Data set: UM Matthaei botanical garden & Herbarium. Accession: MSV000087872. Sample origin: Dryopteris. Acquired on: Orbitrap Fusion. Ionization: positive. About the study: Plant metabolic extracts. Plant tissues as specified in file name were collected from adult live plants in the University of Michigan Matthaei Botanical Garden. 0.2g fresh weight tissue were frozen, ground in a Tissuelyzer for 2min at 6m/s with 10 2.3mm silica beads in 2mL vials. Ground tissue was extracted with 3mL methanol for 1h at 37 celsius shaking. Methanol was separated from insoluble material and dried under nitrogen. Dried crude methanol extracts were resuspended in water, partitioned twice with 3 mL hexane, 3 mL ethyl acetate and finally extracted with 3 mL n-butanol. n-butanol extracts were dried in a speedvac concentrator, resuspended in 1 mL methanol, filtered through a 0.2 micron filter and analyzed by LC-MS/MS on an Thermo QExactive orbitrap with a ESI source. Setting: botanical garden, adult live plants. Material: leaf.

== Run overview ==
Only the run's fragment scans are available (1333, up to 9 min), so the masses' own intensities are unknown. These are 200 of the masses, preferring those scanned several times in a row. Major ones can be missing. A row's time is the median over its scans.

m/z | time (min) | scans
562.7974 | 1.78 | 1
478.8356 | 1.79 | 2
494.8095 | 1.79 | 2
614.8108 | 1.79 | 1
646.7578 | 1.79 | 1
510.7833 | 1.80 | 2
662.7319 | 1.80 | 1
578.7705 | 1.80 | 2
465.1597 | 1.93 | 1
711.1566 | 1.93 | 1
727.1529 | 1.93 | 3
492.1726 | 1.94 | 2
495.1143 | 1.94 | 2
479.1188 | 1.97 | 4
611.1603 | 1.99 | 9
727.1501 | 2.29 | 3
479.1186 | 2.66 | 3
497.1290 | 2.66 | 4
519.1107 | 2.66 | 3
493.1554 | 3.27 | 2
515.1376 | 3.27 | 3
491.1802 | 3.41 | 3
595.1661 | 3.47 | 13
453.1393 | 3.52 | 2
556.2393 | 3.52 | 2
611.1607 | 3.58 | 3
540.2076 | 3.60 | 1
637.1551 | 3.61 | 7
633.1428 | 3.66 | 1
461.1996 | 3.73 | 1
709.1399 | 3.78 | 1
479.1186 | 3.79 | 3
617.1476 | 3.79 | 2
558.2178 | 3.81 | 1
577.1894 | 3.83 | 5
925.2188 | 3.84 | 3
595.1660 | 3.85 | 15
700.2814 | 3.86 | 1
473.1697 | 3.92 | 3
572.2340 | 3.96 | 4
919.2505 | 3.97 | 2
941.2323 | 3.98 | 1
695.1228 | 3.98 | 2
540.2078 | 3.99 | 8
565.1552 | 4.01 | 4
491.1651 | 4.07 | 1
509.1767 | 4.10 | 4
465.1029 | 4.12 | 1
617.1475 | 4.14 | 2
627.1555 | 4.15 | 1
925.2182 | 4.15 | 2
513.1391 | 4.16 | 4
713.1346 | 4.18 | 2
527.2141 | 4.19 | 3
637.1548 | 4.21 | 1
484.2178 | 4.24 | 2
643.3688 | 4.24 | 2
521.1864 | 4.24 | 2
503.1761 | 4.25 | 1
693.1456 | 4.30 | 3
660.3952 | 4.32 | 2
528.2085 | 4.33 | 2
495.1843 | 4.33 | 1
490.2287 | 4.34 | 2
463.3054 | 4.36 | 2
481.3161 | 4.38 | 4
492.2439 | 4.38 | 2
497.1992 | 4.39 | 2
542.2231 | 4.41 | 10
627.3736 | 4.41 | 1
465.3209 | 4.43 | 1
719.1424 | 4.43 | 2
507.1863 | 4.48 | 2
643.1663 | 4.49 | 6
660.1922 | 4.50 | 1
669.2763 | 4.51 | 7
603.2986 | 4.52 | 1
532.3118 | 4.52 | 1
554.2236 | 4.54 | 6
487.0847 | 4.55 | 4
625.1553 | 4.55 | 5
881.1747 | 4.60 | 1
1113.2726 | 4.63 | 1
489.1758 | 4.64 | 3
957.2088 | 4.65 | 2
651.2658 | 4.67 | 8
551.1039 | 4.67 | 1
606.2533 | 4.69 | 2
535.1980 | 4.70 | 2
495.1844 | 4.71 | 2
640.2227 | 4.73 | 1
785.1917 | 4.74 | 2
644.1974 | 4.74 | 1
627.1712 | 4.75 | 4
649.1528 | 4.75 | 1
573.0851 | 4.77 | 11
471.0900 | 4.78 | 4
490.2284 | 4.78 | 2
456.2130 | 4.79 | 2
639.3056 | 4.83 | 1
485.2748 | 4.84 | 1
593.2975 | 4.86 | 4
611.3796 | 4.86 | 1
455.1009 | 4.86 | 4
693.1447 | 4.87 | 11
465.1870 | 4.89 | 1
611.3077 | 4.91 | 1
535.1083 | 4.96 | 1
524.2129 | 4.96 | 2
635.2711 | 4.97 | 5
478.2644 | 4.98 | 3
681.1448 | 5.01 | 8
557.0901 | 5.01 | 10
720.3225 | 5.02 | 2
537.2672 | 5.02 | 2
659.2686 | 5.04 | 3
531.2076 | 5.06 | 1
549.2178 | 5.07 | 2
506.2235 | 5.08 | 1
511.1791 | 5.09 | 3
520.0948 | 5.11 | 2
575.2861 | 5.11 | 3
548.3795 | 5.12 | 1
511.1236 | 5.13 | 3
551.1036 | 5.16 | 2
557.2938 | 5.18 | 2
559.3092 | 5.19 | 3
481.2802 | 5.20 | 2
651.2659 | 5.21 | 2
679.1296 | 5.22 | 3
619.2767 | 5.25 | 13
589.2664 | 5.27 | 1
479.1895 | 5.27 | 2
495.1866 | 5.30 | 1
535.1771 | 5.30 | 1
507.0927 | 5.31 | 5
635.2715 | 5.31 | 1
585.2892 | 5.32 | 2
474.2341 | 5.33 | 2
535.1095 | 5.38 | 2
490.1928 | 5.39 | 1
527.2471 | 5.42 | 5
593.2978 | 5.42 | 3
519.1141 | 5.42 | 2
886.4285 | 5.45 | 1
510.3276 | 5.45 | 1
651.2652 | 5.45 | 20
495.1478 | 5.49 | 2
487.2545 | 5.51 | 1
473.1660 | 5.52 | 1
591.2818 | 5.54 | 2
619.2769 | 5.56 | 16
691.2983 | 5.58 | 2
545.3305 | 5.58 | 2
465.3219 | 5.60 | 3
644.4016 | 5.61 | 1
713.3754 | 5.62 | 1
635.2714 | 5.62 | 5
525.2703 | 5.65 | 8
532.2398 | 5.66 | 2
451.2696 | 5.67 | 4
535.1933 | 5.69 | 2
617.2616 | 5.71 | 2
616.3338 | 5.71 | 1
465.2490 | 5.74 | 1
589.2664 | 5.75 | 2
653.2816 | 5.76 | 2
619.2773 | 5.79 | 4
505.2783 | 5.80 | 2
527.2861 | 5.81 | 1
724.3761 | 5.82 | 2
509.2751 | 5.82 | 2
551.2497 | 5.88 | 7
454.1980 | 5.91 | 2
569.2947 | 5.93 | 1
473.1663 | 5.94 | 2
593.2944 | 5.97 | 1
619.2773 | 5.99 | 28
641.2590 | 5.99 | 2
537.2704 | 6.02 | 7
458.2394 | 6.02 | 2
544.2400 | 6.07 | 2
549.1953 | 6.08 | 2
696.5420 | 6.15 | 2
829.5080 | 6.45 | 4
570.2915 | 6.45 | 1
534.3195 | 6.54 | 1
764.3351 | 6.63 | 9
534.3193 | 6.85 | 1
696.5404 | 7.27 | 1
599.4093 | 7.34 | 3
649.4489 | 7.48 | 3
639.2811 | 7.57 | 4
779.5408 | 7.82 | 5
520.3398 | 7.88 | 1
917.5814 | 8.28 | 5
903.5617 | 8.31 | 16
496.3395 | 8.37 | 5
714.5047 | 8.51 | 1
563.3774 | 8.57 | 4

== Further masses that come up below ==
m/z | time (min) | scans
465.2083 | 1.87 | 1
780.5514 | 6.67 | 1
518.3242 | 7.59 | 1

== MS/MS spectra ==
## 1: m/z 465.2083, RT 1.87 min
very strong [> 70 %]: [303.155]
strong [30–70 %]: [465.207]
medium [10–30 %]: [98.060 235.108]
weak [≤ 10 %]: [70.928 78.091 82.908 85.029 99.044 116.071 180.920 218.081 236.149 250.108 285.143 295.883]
[M+H]+ of C19H32N2O11; a weak lead is COC1=C(NC(CCC(N)=O)COC2OC(CO)C(O)C(O)C2O)CC(O)(CO)CC1=O or something close to it. Estimated probability 0.51.
Chance of each structure for C19H32N2O11 [M+H]+:
  COC1=C(NC(CCC(N)=O)COC2OC(CO)C(O)C(O)C2O)CC(O)(CO)CC1=O, p=38%
  COC1=C(NC(CCC(N)=O)COC2C(CO)OC(O)C(O)C2O)CC(O)(CO)CC1=O, p=18%
  COC1=C(NC(CO)CCC(N)=O)CC(CO)(OC2C(CO)OC(O)C(O)C2O)CC1=O, p=3%
  none of these, p=41%
Annotated peaks:
  98.060: C5H8NO+
  116.071: C5H10NO2+
  218.081: C12H12NO3+
  235.108: C12H15N2O3+
  236.149: C10H22NO5+
  250.108: C13H16NO4+
  303.155: C13H23N2O6+
  465.207: precursor

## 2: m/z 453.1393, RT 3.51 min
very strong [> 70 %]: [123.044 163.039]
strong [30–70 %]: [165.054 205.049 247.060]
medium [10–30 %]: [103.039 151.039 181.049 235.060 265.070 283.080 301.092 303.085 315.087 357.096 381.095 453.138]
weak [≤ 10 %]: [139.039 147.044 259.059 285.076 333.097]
[M+H]+ of C21H24O11; a weak lead is Catechin 6-C-glucoside, OCC1OC(c2c(O)cc3c(c2O)CC(O)C(c2ccc(O)c(O)c2)O3)C(O)C(O)C1O or something close to it. Estimated probability 0.52. Class: Flavonoids.
Chance of each structure for C21H24O11 [M+H]+:
  Catechin 6-C-glucoside, OCC1OC(c2c(O)cc3c(c2O)CC(O)C(c2ccc(O)c(O)c2)O3)C(O)C(O)C1O, p=21%
  epicatechin 8-C-beta-D-glucopyranoside, OCC1OC(c2c(O)cc(O)c3c2OC(c2ccc(O)c(O)c2)C(O)C3)C(O)C(O)C1O, p=5%
  none of these, p=74%
Annotated peaks:
  103.039: C4H7O3+
  123.044: C7H7O2+
  139.039: C7H7O3+
  147.044: C9H7O2+
  151.039: C8H7O3+
  163.039: C9H7O3+
  165.054: C9H9O3+
  181.049: C9H9O4+
  205.049: C11H9O4+
  235.060: C12H11O5+
  247.060: C13H11O5+
  259.059: C14H11O5+
  265.070: C13H13O6+
  283.080: C13H15O7+
  285.076: C16H13O5+
  301.092: C13H17O8+
  303.085: C16H15O6+
  315.087: C17H15O6+
  333.097: C17H17O7+
  357.096: C19H17O7+
  453.138: precursor

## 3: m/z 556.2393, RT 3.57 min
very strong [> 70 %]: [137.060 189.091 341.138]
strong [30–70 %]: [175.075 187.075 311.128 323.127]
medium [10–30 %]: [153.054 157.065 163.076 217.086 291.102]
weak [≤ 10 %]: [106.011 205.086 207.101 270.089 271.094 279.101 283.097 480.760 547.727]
C26H34O12, [M+NH4]+, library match (level 2). SMILES C(O)C1C(c2ccc(OC3OC(CO)C(O)C(O)C3O)c(OC)c2)OCC1C(O)c1ccc(O)c(OC)c1 Stereochemistry is not determined. Compound class: Lignans, neolignans and related compounds / Lignan glycosides.
Annotated peaks:
  137.060: C8H9O2+
  153.054: C8H9O3+
  157.065: C11H9O+
  163.076: C10H11O2+
  175.075: C11H11O2+
  187.075: C12H11O2+
  189.091: C12H13O2+
  205.086: C12H13O3+
  207.101: C12H15O3+
  217.086: C13H13O3+
  279.101: C18H15O3+
  291.102: C19H15O3+

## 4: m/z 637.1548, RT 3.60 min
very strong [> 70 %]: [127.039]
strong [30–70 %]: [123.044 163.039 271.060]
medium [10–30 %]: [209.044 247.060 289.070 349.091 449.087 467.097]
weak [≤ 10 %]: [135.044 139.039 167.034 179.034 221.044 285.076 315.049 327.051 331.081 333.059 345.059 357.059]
[M+H]+ of C32H28O14, probably O=C(O)CC1c2c(O)cc(O)c(C3c4c(O)cc(O)cc4OC(c4ccc(O)c(O)c4)C3O)c2OC(c2ccc(O)c(O)c2)C1O. Estimated probability 0.73. Class: Flavonoids.
Chance of each structure for C32H28O14 [M+H]+:
  O=C(O)CC1c2c(O)cc(O)c(C3c4c(O)cc(O)cc4OC(c4ccc(O)c(O)c4)C3O)c2OC(c2ccc(O)c(O)c2)C1O, p=73%
  none of these, p=27%
Annotated peaks:
  123.044: C7H7O2+
  127.039: C6H7O3+
  135.044: C8H7O2+
  139.039: C7H7O3+
  163.039: C9H7O3+
  167.034: C8H7O4+
  179.034: C9H7O4+
  209.044: C10H9O5+
  221.044: C11H9O5+
  247.060: C13H11O5+
  271.060: C15H11O5+
  285.076: C16H13O5+
  289.070: C15H13O6+ from *C1c2c(O)cc(O)cc2OC(c2ccc(O)c(O)c2)C1O
  315.049: C16H11O7+
  327.051: C17H11O7+
  331.081: C17H15O7+
  349.091: C17H17O8+ from *c1c(O)cc(O)c2c1OC(c1ccc(O)c(O)c1)C(O)C2CC(=O)O
  449.087: C24H17O9+
  467.097: C24H19O10+

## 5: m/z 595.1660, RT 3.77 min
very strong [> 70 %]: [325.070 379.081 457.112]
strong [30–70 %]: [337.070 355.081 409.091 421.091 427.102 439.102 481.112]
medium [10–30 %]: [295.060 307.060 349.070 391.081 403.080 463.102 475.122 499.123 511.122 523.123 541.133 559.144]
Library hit: Vicenin 2; C27H30O15; [M+H]+; O=c1cc(-c2ccc(O)cc2)oc2c(C3OC(CO)C(O)C(O)C3O)c(O)c(C3OC(CO)C(O)C(O)C3O)c(O)c12. (Phenylpropanoids and polyketides / Flavonoids).
Annotated peaks:
  295.060: C17H11O5+
  307.060: C18H11O5+
  325.070: C18H13O6+
  337.070: C19H13O6+
  355.081: C19H15O7+
  427.102: C22H19O9+
  457.112: C23H21O10+
  463.102: C25H19O9+
  481.112: C25H21O10+
  499.123: C25H23O11+
  511.122: C26H23O11+
  523.123: C27H23O11+
  541.133: C27H25O12+ loss of 3 H2O
  559.144: C27H27O13+ loss of 2 H2O

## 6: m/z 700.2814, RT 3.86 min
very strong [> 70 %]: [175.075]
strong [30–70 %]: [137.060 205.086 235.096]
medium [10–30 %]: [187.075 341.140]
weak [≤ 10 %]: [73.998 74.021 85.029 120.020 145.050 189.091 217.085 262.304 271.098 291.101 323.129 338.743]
[M+NH4]+, C32H42O16, COc1cc(C2OCC3C(c4ccc(OC5OC(CO)C(O)C(O)C5O)c(OC)c4)OCC23)ccc1OC1OC(CO)C(O)C(O)C1O, Pinoresinol diglucoside [level 2] Stereochemistry is not determined. Compound class: Lignan glycosides.
Annotated peaks:
  85.029: C4H5O2+
  137.060: C8H9O2+
  145.050: C6H9O4+
  175.075: C11H11O2+
  187.075: C12H11O2+
  189.091: C12H13O2+
  205.086: C12H13O3+
  235.096: C13H15O4+
  323.129: C20H19O4+
  341.140: C23H19NO2+•

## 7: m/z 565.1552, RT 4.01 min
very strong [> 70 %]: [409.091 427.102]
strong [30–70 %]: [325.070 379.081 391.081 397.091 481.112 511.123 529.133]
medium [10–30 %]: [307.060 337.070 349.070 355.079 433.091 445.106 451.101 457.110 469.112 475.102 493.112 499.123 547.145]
Isoschaftoside, C26H28O14, [M+H]+, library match (level 2). SMILES O=c1cc(-c2ccc(O)cc2)oc2c(C3OC(CO)C(O)C(O)C3O)c(O)c(C3OCC(O)C(O)C3O)c(O)c12 The isomer Schaftoside (O=c1cc(-c2ccc(O)cc2)oc2c(C3OCC(O)C(O)C3O)c(O)c(C3OC(CO)C(O)C(O)C3O)c(O)c12) fits about as well. Class: Phenylpropanoids and polyketides / Flavonoids.
Annotated peaks:
  307.060: C18H11O5+
  325.070: C18H13O6+
  337.070: C19H13O6+
  397.091: C21H17O8+
  427.102: C22H19O9+
  433.091: C24H17O8+
  469.112: C24H21O10+
  475.102: C26H19O9+
  481.112: C25H21O10+
  493.112: C26H21O10+
  499.123: C25H23O11+
  511.123: C26H23O11+ loss of 3 H2O
  529.133: C26H25O12+ loss of 2 H2O

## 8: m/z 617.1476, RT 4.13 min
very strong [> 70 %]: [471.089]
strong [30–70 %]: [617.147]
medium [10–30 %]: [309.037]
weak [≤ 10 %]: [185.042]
Kaempferol-3-O-glucoside-7-O-rhamnoside, CC1OC(Oc2cc(O)c3c(=O)c(OC4OC(CO)C(O)C(O)C4O)c(-c4ccc(O)cc4)oc3c2)C(O)C(O)C1O or a close isomer (C27H30O15, [M+Na]+). Estimated probability 0.95. Class: Flavonoids.
Chance of each structure for C27H30O15 [M+Na]+:
  Kaempferol-3-O-glucoside-7-O-rhamnoside, CC1OC(Oc2cc(O)c3c(=O)c(OC4OC(CO)C(O)C(O)C4O)c(-c4ccc(O)cc4)oc3c2)C(O)C(O)C1O, p=31%
  kaempferol 3-O-rhamnoside-7-O-glucoside, CC1OC(Oc2c(-c3ccc(O)cc3)oc3cc(OC4OC(CO)C(O)C(O)C4O)cc(O)c3c2=O)C(O)C(O)C1O, p=11%
  CC1OC(Oc2cc(O)cc3oc(-c4ccc(O)cc4)c(OC4OC(CO)C(O)C(O)C4O)c(=O)c23)C(O)C(O)C1O, p=3%
  none of these, p=55%
Annotated peaks:
  185.042: C6H10NaO5+
  309.037: C15H10NaO6+
  471.089: C21H20NaO11+
  617.147: precursor

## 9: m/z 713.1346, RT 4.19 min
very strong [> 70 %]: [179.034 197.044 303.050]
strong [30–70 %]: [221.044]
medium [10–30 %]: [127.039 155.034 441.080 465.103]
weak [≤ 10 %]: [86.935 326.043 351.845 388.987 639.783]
[M+H]+ of C33H28O18; a weak lead is O=C(OC1C(c2c(O)cc(O)c(C(=O)c3ccc(O)cc3)c2O)OC(CO)C(O)C1OC(=O)c1cc(O)c(O)c(O)c1)c1cc(O)c(O)c(O)c1 or something close to it. Estimated probability 0.52. Class: Organooxygen compounds. A better scan would help confirm this.
Annotated peaks:
  127.039: C6H7O3+
  155.034: C7H7O4+
  179.034: C9H7O4+
  197.044: C9H9O5+
  221.044: C11H9O5+
  303.050: C15H11O7+
  465.103: C21H21O12+

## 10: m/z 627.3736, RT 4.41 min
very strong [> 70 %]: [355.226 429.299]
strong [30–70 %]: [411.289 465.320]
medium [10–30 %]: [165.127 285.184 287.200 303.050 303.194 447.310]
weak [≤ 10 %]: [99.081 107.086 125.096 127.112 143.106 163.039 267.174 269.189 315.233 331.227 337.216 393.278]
[M+H]+ of C33H54O11; a weak lead is CC(C)(CCC(O)C(C)(O)C1CCC2(O)C3=CC(=O)C4CC(O)CCC4(C)C3CCC12C)OC1OC(CO)C(O)C(O)C1O or something close to it. Estimated probability 0.50. Class: Steroids and steroid derivatives.
Annotated peaks:
  99.081: C6H11O+
  125.096: C8H13O+
  127.112: C8H15O+
  143.106: C8H15O2+
  163.039: C9H7O3+
  165.127: C11H17O+
  267.174: C19H23O+
  285.184: C19H25O2+
  287.200: C19H27O2+
  303.050: C15H11O7+
  315.233: C21H31O2+
  331.227: C21H31O3+
  337.216: C23H29O2+
  429.299: C27H41O4+
  447.310: C27H43O5+
  465.320: C27H45O6+

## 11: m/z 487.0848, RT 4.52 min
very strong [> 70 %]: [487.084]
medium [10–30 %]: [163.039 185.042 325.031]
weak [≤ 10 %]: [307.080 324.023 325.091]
Hyperoside, O=c1c(OC2OC(CO)C(O)C(O)C2O)c(-c2ccc(O)c(O)c2)oc2cc(O)cc(O)c12 or a close isomer (C21H20O12, [M+Na]+). Estimated probability 0.95. Class: Flavonoids.
Chance of each structure for C21H20O12 [M+Na]+:
  Hyperoside, O=c1c(OC2OC(CO)C(O)C(O)C2O)c(-c2ccc(O)c(O)c2)oc2cc(O)cc(O)c12, p=30%
  Isoquercitroside, O=c1c(OC2OC(C(O)CO)C(O)C2O)c(-c2ccc(O)c(O)c2)oc2cc(O)cc(O)c12, p=9%
  O=c1c(OC2OC(CO)C(O)C(O)C2O)c(-c2cc(O)cc(O)c2)oc2cc(O)cc(O)c12, p=3%
  none of these, p=58%
Annotated peaks:
  163.039: C9H7O3+
  185.042: C6H10NaO5+
  307.080: C15H15O7+
  325.031: C15H10NaO7+
  487.084: precursor

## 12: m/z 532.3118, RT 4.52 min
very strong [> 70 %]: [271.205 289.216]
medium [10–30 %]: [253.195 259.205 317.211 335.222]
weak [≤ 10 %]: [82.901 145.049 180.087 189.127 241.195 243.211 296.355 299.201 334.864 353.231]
[M+NH4]+ of C26H42O10; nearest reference CC1(CCOC2OC(CO)C(O)C(O)C2O)CCC23OC2(C1)C(O)CC1C(C)(C(=O)O)CCCC13C, or a close isomer. (Lipids and lipid-like molecules > Fatty Acyls).
Annotated peaks:
  145.049: C6H9O4+
  253.195: C19H25+
  271.205: C19H27O+
  289.216: C19H29O2+
  335.222: C20H31O4+

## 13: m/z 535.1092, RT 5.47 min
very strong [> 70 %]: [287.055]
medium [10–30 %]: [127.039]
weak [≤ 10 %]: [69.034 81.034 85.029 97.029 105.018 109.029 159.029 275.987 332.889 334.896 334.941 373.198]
Likely UNII-Y21Y84KXUM, O=C(O)CC(=O)OCC1OC(Oc2c(-c3ccc(O)cc3)oc3cc(O)cc(O)c3c2=O)C(O)C(O)C1O or a close isomer (C24H22O14, [M+H]+). Estimated probability 0.74. Class: Flavonoids.
Annotated peaks:
  85.029: C4H5O2+
  109.029: C6H5O2+
  127.039: C6H7O3+
  159.029: C6H7O5+
  287.055: C15H11O6+

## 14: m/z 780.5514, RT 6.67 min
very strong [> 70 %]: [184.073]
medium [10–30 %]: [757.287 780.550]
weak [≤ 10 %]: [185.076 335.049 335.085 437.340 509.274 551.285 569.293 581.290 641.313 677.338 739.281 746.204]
PC 36:5, C44H78NO8P, [M+H]+; phosphatidylcholine by its class-specific fragments.
Annotated peaks:
  184.073: C5H15NO4P+
  780.550: precursor

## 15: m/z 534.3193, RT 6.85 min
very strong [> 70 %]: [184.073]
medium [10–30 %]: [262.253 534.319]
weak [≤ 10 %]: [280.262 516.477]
Likely the lipid PC 18:2 (C26H48NO8P, [M+H]+). A better scan would help confirm this. Estimated probability 0.80.
Annotated peaks:
  184.073: C5H15NO4P+
  262.253: C18H32N+
  534.319: precursor

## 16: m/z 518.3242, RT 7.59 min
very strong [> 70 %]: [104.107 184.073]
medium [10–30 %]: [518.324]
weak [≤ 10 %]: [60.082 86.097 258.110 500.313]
LPC 18:3, C26H48NO7P, [M+H]+; lysophosphatidylcholine by its class-specific fragments.
Annotated peaks:
  86.097: C5H12N+
  104.107: C5H14NO+
  184.073: C5H15NO4P+
  500.313: C26H47NO6P+ loss of H2O
  518.324: precursor

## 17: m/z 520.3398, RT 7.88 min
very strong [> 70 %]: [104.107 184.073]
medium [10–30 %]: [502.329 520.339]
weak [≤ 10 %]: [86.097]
lysophosphatidylcholine; LPC 18:2; C26H50NO7P; [M+H]+.
Annotated peaks:
  86.097: C5H12N+
  104.107: C5H14NO+
  184.073: C5H15NO4P+
  502.329: C26H49NO6P+ loss of H2O
  520.339: precursor

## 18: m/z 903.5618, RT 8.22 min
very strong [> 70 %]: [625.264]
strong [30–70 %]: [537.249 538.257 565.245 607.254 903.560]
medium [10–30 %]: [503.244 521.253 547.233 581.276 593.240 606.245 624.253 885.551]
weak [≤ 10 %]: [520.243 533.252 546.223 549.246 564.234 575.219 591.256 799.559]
[M+H]+ of C55H74N4O7; a weak lead is C=Cc1c(C)c2cc3nc(c4c5nc(cc6[nH]c(cc1[nH]2)c(C)c6CC)C(C)=C5C(=O)OC4(O)C(=O)OC)C(CCC(=O)OCC=C(C)CCCC(C)CCCC(C)CCCC(C)C)C3C or something close to it. Estimated probability 0.62. Class: Tetrapyrroles and derivatives.
Annotated peaks:
  521.253: C31H37O7+
  537.249: C32H33N4O4+
  538.257: C32H34N4O4+•
  547.233: C33H31N4O4+
  565.245: C33H33N4O5+
  575.219: C35H31N2O6+
  581.276: C34H37N4O5+
  593.240: C34H33N4O6+
  607.254: C35H35N4O6+
  625.264: C35H37N4O7+
  885.551: C55H73N4O6+ loss of H2O
  903.560: precursor

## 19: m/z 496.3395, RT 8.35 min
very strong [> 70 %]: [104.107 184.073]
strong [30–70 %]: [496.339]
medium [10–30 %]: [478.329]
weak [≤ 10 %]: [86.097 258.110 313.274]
Fragments are those of a lysophosphatidylcholine. Mass fits LPC 16:0, C24H50NO7P, as [M+H]+.
Annotated peaks:
  86.097: C5H12N+
  104.107: C5H14NO+
  184.073: C5H15NO4P+
  478.329: C24H49NO6P+ loss of H2O
  496.339: precursor

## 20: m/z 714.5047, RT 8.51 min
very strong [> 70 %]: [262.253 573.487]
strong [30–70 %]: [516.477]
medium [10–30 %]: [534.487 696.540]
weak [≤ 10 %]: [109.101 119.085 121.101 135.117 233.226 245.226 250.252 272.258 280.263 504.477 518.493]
Lipid: PE 34:3 (C39H72NO8P, [M+H]+). Sum composition; the individual chains are not resolved.
Annotated peaks:
  233.226: C17H29+
  245.226: C18H29+
  250.252: C17H32N+
  262.253: C18H32N+
  272.258: C16H34NO2+
  280.263: C18H34NO+
  504.477: C33H62NO2+
  516.477: C34H62NO2+
  518.493: C34H64NO2+
  534.487: C34H64NO3+
  573.487: C37H65O4+

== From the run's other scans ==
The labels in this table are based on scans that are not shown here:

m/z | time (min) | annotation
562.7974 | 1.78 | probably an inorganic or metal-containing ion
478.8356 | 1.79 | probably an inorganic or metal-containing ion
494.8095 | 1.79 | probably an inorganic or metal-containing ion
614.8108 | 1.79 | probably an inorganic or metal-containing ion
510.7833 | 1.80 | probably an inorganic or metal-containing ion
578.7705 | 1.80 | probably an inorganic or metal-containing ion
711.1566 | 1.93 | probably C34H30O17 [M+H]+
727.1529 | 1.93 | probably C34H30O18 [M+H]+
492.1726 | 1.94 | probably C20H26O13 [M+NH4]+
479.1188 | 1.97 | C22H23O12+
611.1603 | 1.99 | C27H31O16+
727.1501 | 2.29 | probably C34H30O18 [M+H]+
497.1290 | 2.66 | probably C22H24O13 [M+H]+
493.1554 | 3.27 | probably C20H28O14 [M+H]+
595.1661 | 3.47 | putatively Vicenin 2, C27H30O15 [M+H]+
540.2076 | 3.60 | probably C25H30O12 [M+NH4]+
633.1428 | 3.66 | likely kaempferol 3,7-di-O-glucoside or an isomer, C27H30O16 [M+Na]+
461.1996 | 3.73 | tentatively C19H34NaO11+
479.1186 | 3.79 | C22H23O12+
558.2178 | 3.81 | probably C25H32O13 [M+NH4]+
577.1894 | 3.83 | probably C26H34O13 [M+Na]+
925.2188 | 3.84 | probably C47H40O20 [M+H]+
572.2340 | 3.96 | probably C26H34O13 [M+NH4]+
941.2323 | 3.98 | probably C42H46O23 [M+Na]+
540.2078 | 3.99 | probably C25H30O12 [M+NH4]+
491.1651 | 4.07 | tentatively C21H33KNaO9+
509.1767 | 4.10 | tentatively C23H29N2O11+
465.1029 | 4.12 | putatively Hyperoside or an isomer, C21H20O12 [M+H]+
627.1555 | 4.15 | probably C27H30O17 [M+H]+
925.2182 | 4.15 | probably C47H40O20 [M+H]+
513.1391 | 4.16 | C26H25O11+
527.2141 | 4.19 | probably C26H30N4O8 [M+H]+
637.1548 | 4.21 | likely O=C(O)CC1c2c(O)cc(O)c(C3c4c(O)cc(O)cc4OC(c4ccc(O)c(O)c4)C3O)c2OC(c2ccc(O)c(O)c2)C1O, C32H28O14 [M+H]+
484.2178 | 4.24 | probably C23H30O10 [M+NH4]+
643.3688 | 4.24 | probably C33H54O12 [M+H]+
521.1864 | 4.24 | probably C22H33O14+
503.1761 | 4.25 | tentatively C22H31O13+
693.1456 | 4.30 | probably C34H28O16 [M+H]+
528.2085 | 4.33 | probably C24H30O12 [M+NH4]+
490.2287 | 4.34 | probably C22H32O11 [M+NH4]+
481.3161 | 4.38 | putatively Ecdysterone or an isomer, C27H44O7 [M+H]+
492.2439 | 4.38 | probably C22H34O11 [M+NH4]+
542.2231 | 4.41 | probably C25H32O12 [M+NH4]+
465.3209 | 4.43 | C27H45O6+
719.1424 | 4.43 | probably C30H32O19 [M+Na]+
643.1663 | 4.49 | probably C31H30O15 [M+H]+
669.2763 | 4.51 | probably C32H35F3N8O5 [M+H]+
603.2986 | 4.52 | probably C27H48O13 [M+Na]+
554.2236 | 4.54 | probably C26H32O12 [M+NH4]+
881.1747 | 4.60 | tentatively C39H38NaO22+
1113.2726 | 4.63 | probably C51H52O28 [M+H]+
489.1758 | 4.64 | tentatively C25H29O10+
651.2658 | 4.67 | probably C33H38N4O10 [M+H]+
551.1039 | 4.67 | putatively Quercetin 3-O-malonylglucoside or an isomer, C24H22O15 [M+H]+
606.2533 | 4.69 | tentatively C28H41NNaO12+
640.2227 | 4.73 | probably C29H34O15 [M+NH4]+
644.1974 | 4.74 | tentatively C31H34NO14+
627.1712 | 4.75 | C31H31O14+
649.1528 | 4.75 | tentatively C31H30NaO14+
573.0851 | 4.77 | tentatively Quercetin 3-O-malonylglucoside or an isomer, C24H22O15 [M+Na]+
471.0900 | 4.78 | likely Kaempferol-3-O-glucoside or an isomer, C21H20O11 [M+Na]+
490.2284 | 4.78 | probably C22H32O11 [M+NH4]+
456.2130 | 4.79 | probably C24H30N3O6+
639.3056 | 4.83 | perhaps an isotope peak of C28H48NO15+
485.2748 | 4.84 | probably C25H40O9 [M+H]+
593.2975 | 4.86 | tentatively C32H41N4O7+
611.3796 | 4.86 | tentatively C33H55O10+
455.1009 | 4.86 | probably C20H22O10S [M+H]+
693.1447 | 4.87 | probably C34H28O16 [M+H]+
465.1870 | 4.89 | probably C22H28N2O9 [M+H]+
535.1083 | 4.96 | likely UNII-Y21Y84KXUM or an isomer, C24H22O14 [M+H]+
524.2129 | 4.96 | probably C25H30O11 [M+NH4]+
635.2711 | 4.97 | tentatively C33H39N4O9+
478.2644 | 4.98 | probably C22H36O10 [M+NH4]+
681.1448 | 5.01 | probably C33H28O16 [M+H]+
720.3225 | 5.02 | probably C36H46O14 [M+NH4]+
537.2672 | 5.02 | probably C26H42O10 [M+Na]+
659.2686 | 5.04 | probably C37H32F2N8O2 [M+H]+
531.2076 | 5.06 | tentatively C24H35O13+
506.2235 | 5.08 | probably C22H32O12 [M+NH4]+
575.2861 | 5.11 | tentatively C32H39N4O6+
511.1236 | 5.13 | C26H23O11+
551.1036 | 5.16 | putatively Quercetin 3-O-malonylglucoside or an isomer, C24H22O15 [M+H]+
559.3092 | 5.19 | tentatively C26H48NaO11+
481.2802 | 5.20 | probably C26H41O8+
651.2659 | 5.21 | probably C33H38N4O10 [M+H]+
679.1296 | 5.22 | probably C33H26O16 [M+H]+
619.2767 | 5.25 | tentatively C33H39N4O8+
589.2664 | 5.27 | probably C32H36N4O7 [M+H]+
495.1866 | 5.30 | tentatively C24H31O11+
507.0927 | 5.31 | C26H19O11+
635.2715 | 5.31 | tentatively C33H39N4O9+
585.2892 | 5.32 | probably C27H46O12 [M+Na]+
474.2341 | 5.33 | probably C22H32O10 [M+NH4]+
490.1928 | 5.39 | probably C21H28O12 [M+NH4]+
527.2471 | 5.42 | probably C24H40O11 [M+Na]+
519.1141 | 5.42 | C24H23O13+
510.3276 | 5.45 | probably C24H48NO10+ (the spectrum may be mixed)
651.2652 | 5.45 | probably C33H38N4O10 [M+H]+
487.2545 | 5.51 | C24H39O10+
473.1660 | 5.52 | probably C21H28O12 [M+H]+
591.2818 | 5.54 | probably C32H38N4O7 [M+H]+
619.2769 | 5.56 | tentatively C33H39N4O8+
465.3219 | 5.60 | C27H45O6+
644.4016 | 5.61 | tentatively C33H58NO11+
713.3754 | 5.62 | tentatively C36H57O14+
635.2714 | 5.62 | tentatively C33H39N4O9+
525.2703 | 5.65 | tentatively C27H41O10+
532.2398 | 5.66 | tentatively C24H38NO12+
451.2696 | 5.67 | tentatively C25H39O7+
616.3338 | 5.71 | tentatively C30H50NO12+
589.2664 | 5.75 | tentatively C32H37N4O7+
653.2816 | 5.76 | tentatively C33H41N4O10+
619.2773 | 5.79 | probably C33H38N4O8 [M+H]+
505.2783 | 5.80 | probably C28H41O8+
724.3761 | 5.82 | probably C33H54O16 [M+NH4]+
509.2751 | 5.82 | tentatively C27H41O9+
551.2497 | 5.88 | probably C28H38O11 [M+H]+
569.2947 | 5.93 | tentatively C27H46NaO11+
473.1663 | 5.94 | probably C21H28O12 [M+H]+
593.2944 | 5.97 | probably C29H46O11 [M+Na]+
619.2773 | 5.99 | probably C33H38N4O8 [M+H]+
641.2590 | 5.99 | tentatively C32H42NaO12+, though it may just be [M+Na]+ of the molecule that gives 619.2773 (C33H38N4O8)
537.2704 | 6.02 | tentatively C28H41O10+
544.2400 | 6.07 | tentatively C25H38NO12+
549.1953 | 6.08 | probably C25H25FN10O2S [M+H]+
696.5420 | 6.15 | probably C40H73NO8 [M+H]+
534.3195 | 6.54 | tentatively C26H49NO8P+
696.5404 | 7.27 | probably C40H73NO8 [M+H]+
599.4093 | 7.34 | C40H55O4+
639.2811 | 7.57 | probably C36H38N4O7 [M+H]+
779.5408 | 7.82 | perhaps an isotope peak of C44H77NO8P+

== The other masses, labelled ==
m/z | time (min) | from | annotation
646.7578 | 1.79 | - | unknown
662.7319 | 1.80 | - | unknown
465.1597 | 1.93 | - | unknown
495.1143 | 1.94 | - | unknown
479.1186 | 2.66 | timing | probably [M+H-H2O]+ of the molecule that gives 497.1290 (C22H24O13)
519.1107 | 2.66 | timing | probably [M+Na]+ of the molecule that gives 497.1290 (C22H24O13)
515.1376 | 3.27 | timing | probably [M+Na]+ of the molecule that gives 493.1554 (C20H28O14)
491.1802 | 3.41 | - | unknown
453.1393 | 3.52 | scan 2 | tentatively Catechin 6-C-glucoside or an isomer, C21H24O11 [M+H]+
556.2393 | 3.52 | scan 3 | putatively COc1cc(C(O)C2COC(c3ccc(OC4OC(CO)C(O)C(O)C4O)c(OC)c3)C2CO)ccc1O or an isomer, C26H34O12 [M+NH4]+
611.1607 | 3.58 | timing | probably [M+H]+ of the molecule that gives 633.1428 (likely kaempferol 3,7-di-O-glucoside or an isomer)
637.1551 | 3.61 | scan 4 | likely O=C(O)CC1c2c(O)cc(O)c(C3c4c(O)cc(O)cc4OC(c4ccc(O)c(O)c4)C3O)c2OC(c2ccc(O)c(O)c2)C1O, C32H28O14 [M+H]+
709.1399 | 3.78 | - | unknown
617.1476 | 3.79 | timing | probably [M+Na]+ of the molecule that gives 595.1660 (putatively Vicenin 2)
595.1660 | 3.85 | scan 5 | putatively Vicenin 2, C27H30O15 [M+H]+
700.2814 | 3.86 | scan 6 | putatively Pinoresinol diglucoside or an isomer, C32H42O16 [M+NH4]+
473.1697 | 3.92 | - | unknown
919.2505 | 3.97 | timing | probably [M+H]+ of the molecule that gives 941.2323 (C42H46O23)
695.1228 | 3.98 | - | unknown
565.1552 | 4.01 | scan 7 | putatively Isoschaftoside or an isomer, C26H28O14 [M+H]+
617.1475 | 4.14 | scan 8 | Kaempferol-3-O-glucoside-7-O-rhamnoside or an isomer, C27H30O15 [M+Na]+
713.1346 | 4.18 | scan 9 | tentatively O=C(OC1C(c2c(O)cc(O)c(C(=O)c3ccc(O)cc3)c2O)OC(CO)C(O)C1OC(=O)c1cc(O)c(O)c(O)c1)c1cc(O)c(O)c(O)c1 or an isomer, C33H28O18 [M+H]+
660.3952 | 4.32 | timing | probably [M+NH4]+ of the molecule that gives 643.3688 (C33H54O12)
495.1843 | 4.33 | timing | probably [M+Na]+ of the molecule that gives 490.2287 (C22H32O11)
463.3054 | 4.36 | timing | probably [M+H-H2O]+ of the molecule that gives 481.3161 (putatively Ecdysterone or an isomer)
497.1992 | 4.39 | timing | probably [M+Na]+ of the molecule that gives 492.2439 (C22H34O11)
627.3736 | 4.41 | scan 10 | tentatively CC(C)(CCC(O)C(C)(O)C1CCC2(O)C3=CC(=O)C4CC(O)CCC4(C)C3CCC12C)OC1OC(CO)C(O)C(O)C1O or an isomer, C33H54O11 [M+H]+
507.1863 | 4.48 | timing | probably [M+H-H2O]+ of the molecule that gives 542.2231 (C25H32O12)
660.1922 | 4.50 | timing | probably [M+NH4]+ of the molecule that gives 643.1663 (C31H30O15)
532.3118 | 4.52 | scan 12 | tentatively CC1(CCOC2OC(CO)C(O)C(O)C2O)CCC23OC2(C1)C(O)CC1C(C)(C(=O)O)CCCC13C or an isomer, C26H42O10 [M+NH4]+
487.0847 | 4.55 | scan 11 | Hyperoside or an isomer, C21H20O12 [M+Na]+
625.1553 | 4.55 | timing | probably [M+H-H2O]+ of the molecule that gives 643.1663 (C31H30O15)
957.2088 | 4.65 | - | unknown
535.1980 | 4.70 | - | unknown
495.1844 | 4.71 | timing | probably [M+Na]+ of the molecule that gives 490.2284 (C22H32O11)
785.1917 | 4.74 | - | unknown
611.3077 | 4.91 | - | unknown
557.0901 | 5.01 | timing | probably [M+Na]+ of the molecule that gives 535.1083 (likely UNII-Y21Y84KXUM or an isomer)
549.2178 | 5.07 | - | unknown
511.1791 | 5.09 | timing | probably [M+Na]+ of the molecule that gives 506.2235 (C22H32O12)
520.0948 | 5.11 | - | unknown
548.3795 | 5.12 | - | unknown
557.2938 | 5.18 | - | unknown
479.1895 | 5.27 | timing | probably [M+Na]+ of the molecule that gives 474.2341 (C22H32O10)
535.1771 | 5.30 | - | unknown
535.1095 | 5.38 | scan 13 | likely UNII-Y21Y84KXUM or an isomer, C24H22O14 [M+H]+
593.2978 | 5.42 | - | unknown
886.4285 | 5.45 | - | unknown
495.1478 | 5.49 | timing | probably [M+Na]+ of the molecule that gives 473.1660 (C21H28O12)
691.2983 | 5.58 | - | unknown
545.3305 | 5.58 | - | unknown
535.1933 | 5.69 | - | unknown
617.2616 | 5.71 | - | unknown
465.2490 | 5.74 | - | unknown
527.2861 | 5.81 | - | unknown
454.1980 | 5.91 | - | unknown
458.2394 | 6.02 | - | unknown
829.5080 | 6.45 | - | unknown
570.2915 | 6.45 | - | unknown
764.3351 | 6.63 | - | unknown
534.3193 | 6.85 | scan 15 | likely PC 18:2, C26H48NO8P [M+H]+
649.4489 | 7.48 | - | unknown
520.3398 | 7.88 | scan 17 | LPC 18:2, C26H50NO7P [M+H]+
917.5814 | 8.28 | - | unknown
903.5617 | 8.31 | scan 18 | tentatively C=Cc1c(C)c2cc3nc(c4c5nc(cc6[nH]c(cc1[nH]2)c(C)c6CC)C(C)=C5C(=O)OC4(O)C(=O)OC)C(CCC(=O)OCC=C(C)CCCC(C)CCCC(C)CCCC(C)C)C3C or an isomer, C55H74N4O7 [M+H]+
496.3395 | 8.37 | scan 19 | LPC 16:0, C24H50NO7P [M+H]+
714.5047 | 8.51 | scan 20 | PE 34:3, C39H72NO8P [M+H]+
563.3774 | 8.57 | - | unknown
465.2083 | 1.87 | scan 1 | tentatively COC1=C(NC(CCC(N)=O)COC2OC(CO)C(O)C(O)C2O)CC(O)(CO)CC1=O or an isomer, C19H32N2O11 [M+H]+
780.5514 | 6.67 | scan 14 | PC 36:5, C44H78NO8P [M+H]+
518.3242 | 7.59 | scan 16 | LPC 18:3, C26H48NO7P [M+H]+

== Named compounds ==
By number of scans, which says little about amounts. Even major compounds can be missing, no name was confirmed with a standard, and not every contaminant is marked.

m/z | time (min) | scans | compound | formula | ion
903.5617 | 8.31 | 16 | tentatively C=Cc1c(C)c2cc3nc(c4c5nc(cc6[nH]c(cc1[nH]2)c(C)c6CC)C(C)=C5C(=O)OC4(O)C(=O)OC)C(CCC(=O)OCC=C(C)CCCC(C)CCCC(C)CCCC(C)C)C3C or an isomer | C55H74N4O7 | [M+H]+
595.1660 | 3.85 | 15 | putatively Vicenin 2 | C27H30O15 | [M+H]+
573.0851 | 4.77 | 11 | tentatively Quercetin 3-O-malonylglucoside or an isomer | C24H22O15 | [M+Na]+
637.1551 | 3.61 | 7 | likely O=C(O)CC1c2c(O)cc(O)c(C3c4c(O)cc(O)cc4OC(c4ccc(O)c(O)c4)C3O)c2OC(c2ccc(O)c(O)c2)C1O | C32H28O14 | [M+H]+
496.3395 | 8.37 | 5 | LPC 16:0 | C24H50NO7P | [M+H]+
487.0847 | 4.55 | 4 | Hyperoside or an isomer | C21H20O12 | [M+Na]+
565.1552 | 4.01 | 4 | putatively Isoschaftoside or an isomer | C26H28O14 | [M+H]+
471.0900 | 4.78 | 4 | likely Kaempferol-3-O-glucoside or an isomer | C21H20O11 | [M+Na]+
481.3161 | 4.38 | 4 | putatively Ecdysterone or an isomer | C27H44O7 | [M+H]+
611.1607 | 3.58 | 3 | likely kaempferol 3,7-di-O-glucoside or an isomer | C27H30O16 | probably [M+H]+
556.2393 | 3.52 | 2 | putatively COc1cc(C(O)C2COC(c3ccc(OC4OC(CO)C(O)C(O)C4O)c(OC)c3)C2CO)ccc1O or an isomer | C26H34O12 | [M+NH4]+
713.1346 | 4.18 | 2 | tentatively O=C(OC1C(c2c(O)cc(O)c(C(=O)c3ccc(O)cc3)c2O)OC(CO)C(O)C1OC(=O)c1cc(O)c(O)c(O)c1)c1cc(O)c(O)c(O)c1 or an isomer | C33H28O18 | [M+H]+
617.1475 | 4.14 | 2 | Kaempferol-3-O-glucoside-7-O-rhamnoside or an isomer | C27H30O15 | [M+Na]+
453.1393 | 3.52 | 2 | tentatively Catechin 6-C-glucoside or an isomer | C21H24O11 | [M+H]+
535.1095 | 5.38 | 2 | likely UNII-Y21Y84KXUM or an isomer | C24H22O14 | [M+H]+
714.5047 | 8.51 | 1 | PE 34:3 | C39H72NO8P | [M+H]+
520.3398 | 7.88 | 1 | LPC 18:2 | C26H50NO7P | [M+H]+
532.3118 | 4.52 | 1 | tentatively CC1(CCOC2OC(CO)C(O)C(O)C2O)CCC23OC2(C1)C(O)CC1C(C)(C(=O)O)CCCC13C or an isomer | C26H42O10 | [M+NH4]+
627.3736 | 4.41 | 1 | tentatively CC(C)(CCC(O)C(C)(O)C1CCC2(O)C3=CC(=O)C4CC(O)CCC4(C)C3CCC12C)OC1OC(CO)C(O)C(O)C1O or an isomer | C33H54O11 | [M+H]+
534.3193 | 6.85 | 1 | likely PC 18:2 | C26H48NO8P | [M+H]+
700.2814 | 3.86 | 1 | putatively Pinoresinol diglucoside or an isomer | C32H42O16 | [M+NH4]+
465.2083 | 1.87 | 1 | tentatively COC1=C(NC(CCC(N)=O)COC2OC(CO)C(O)C(O)C2O)CC(O)(CO)CC1=O or an isomer | C19H32N2O11 | [M+H]+
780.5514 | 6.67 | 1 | PC 36:5 | C44H78NO8P | [M+H]+
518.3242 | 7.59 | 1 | LPC 18:3 | C26H48NO7P | [M+H]+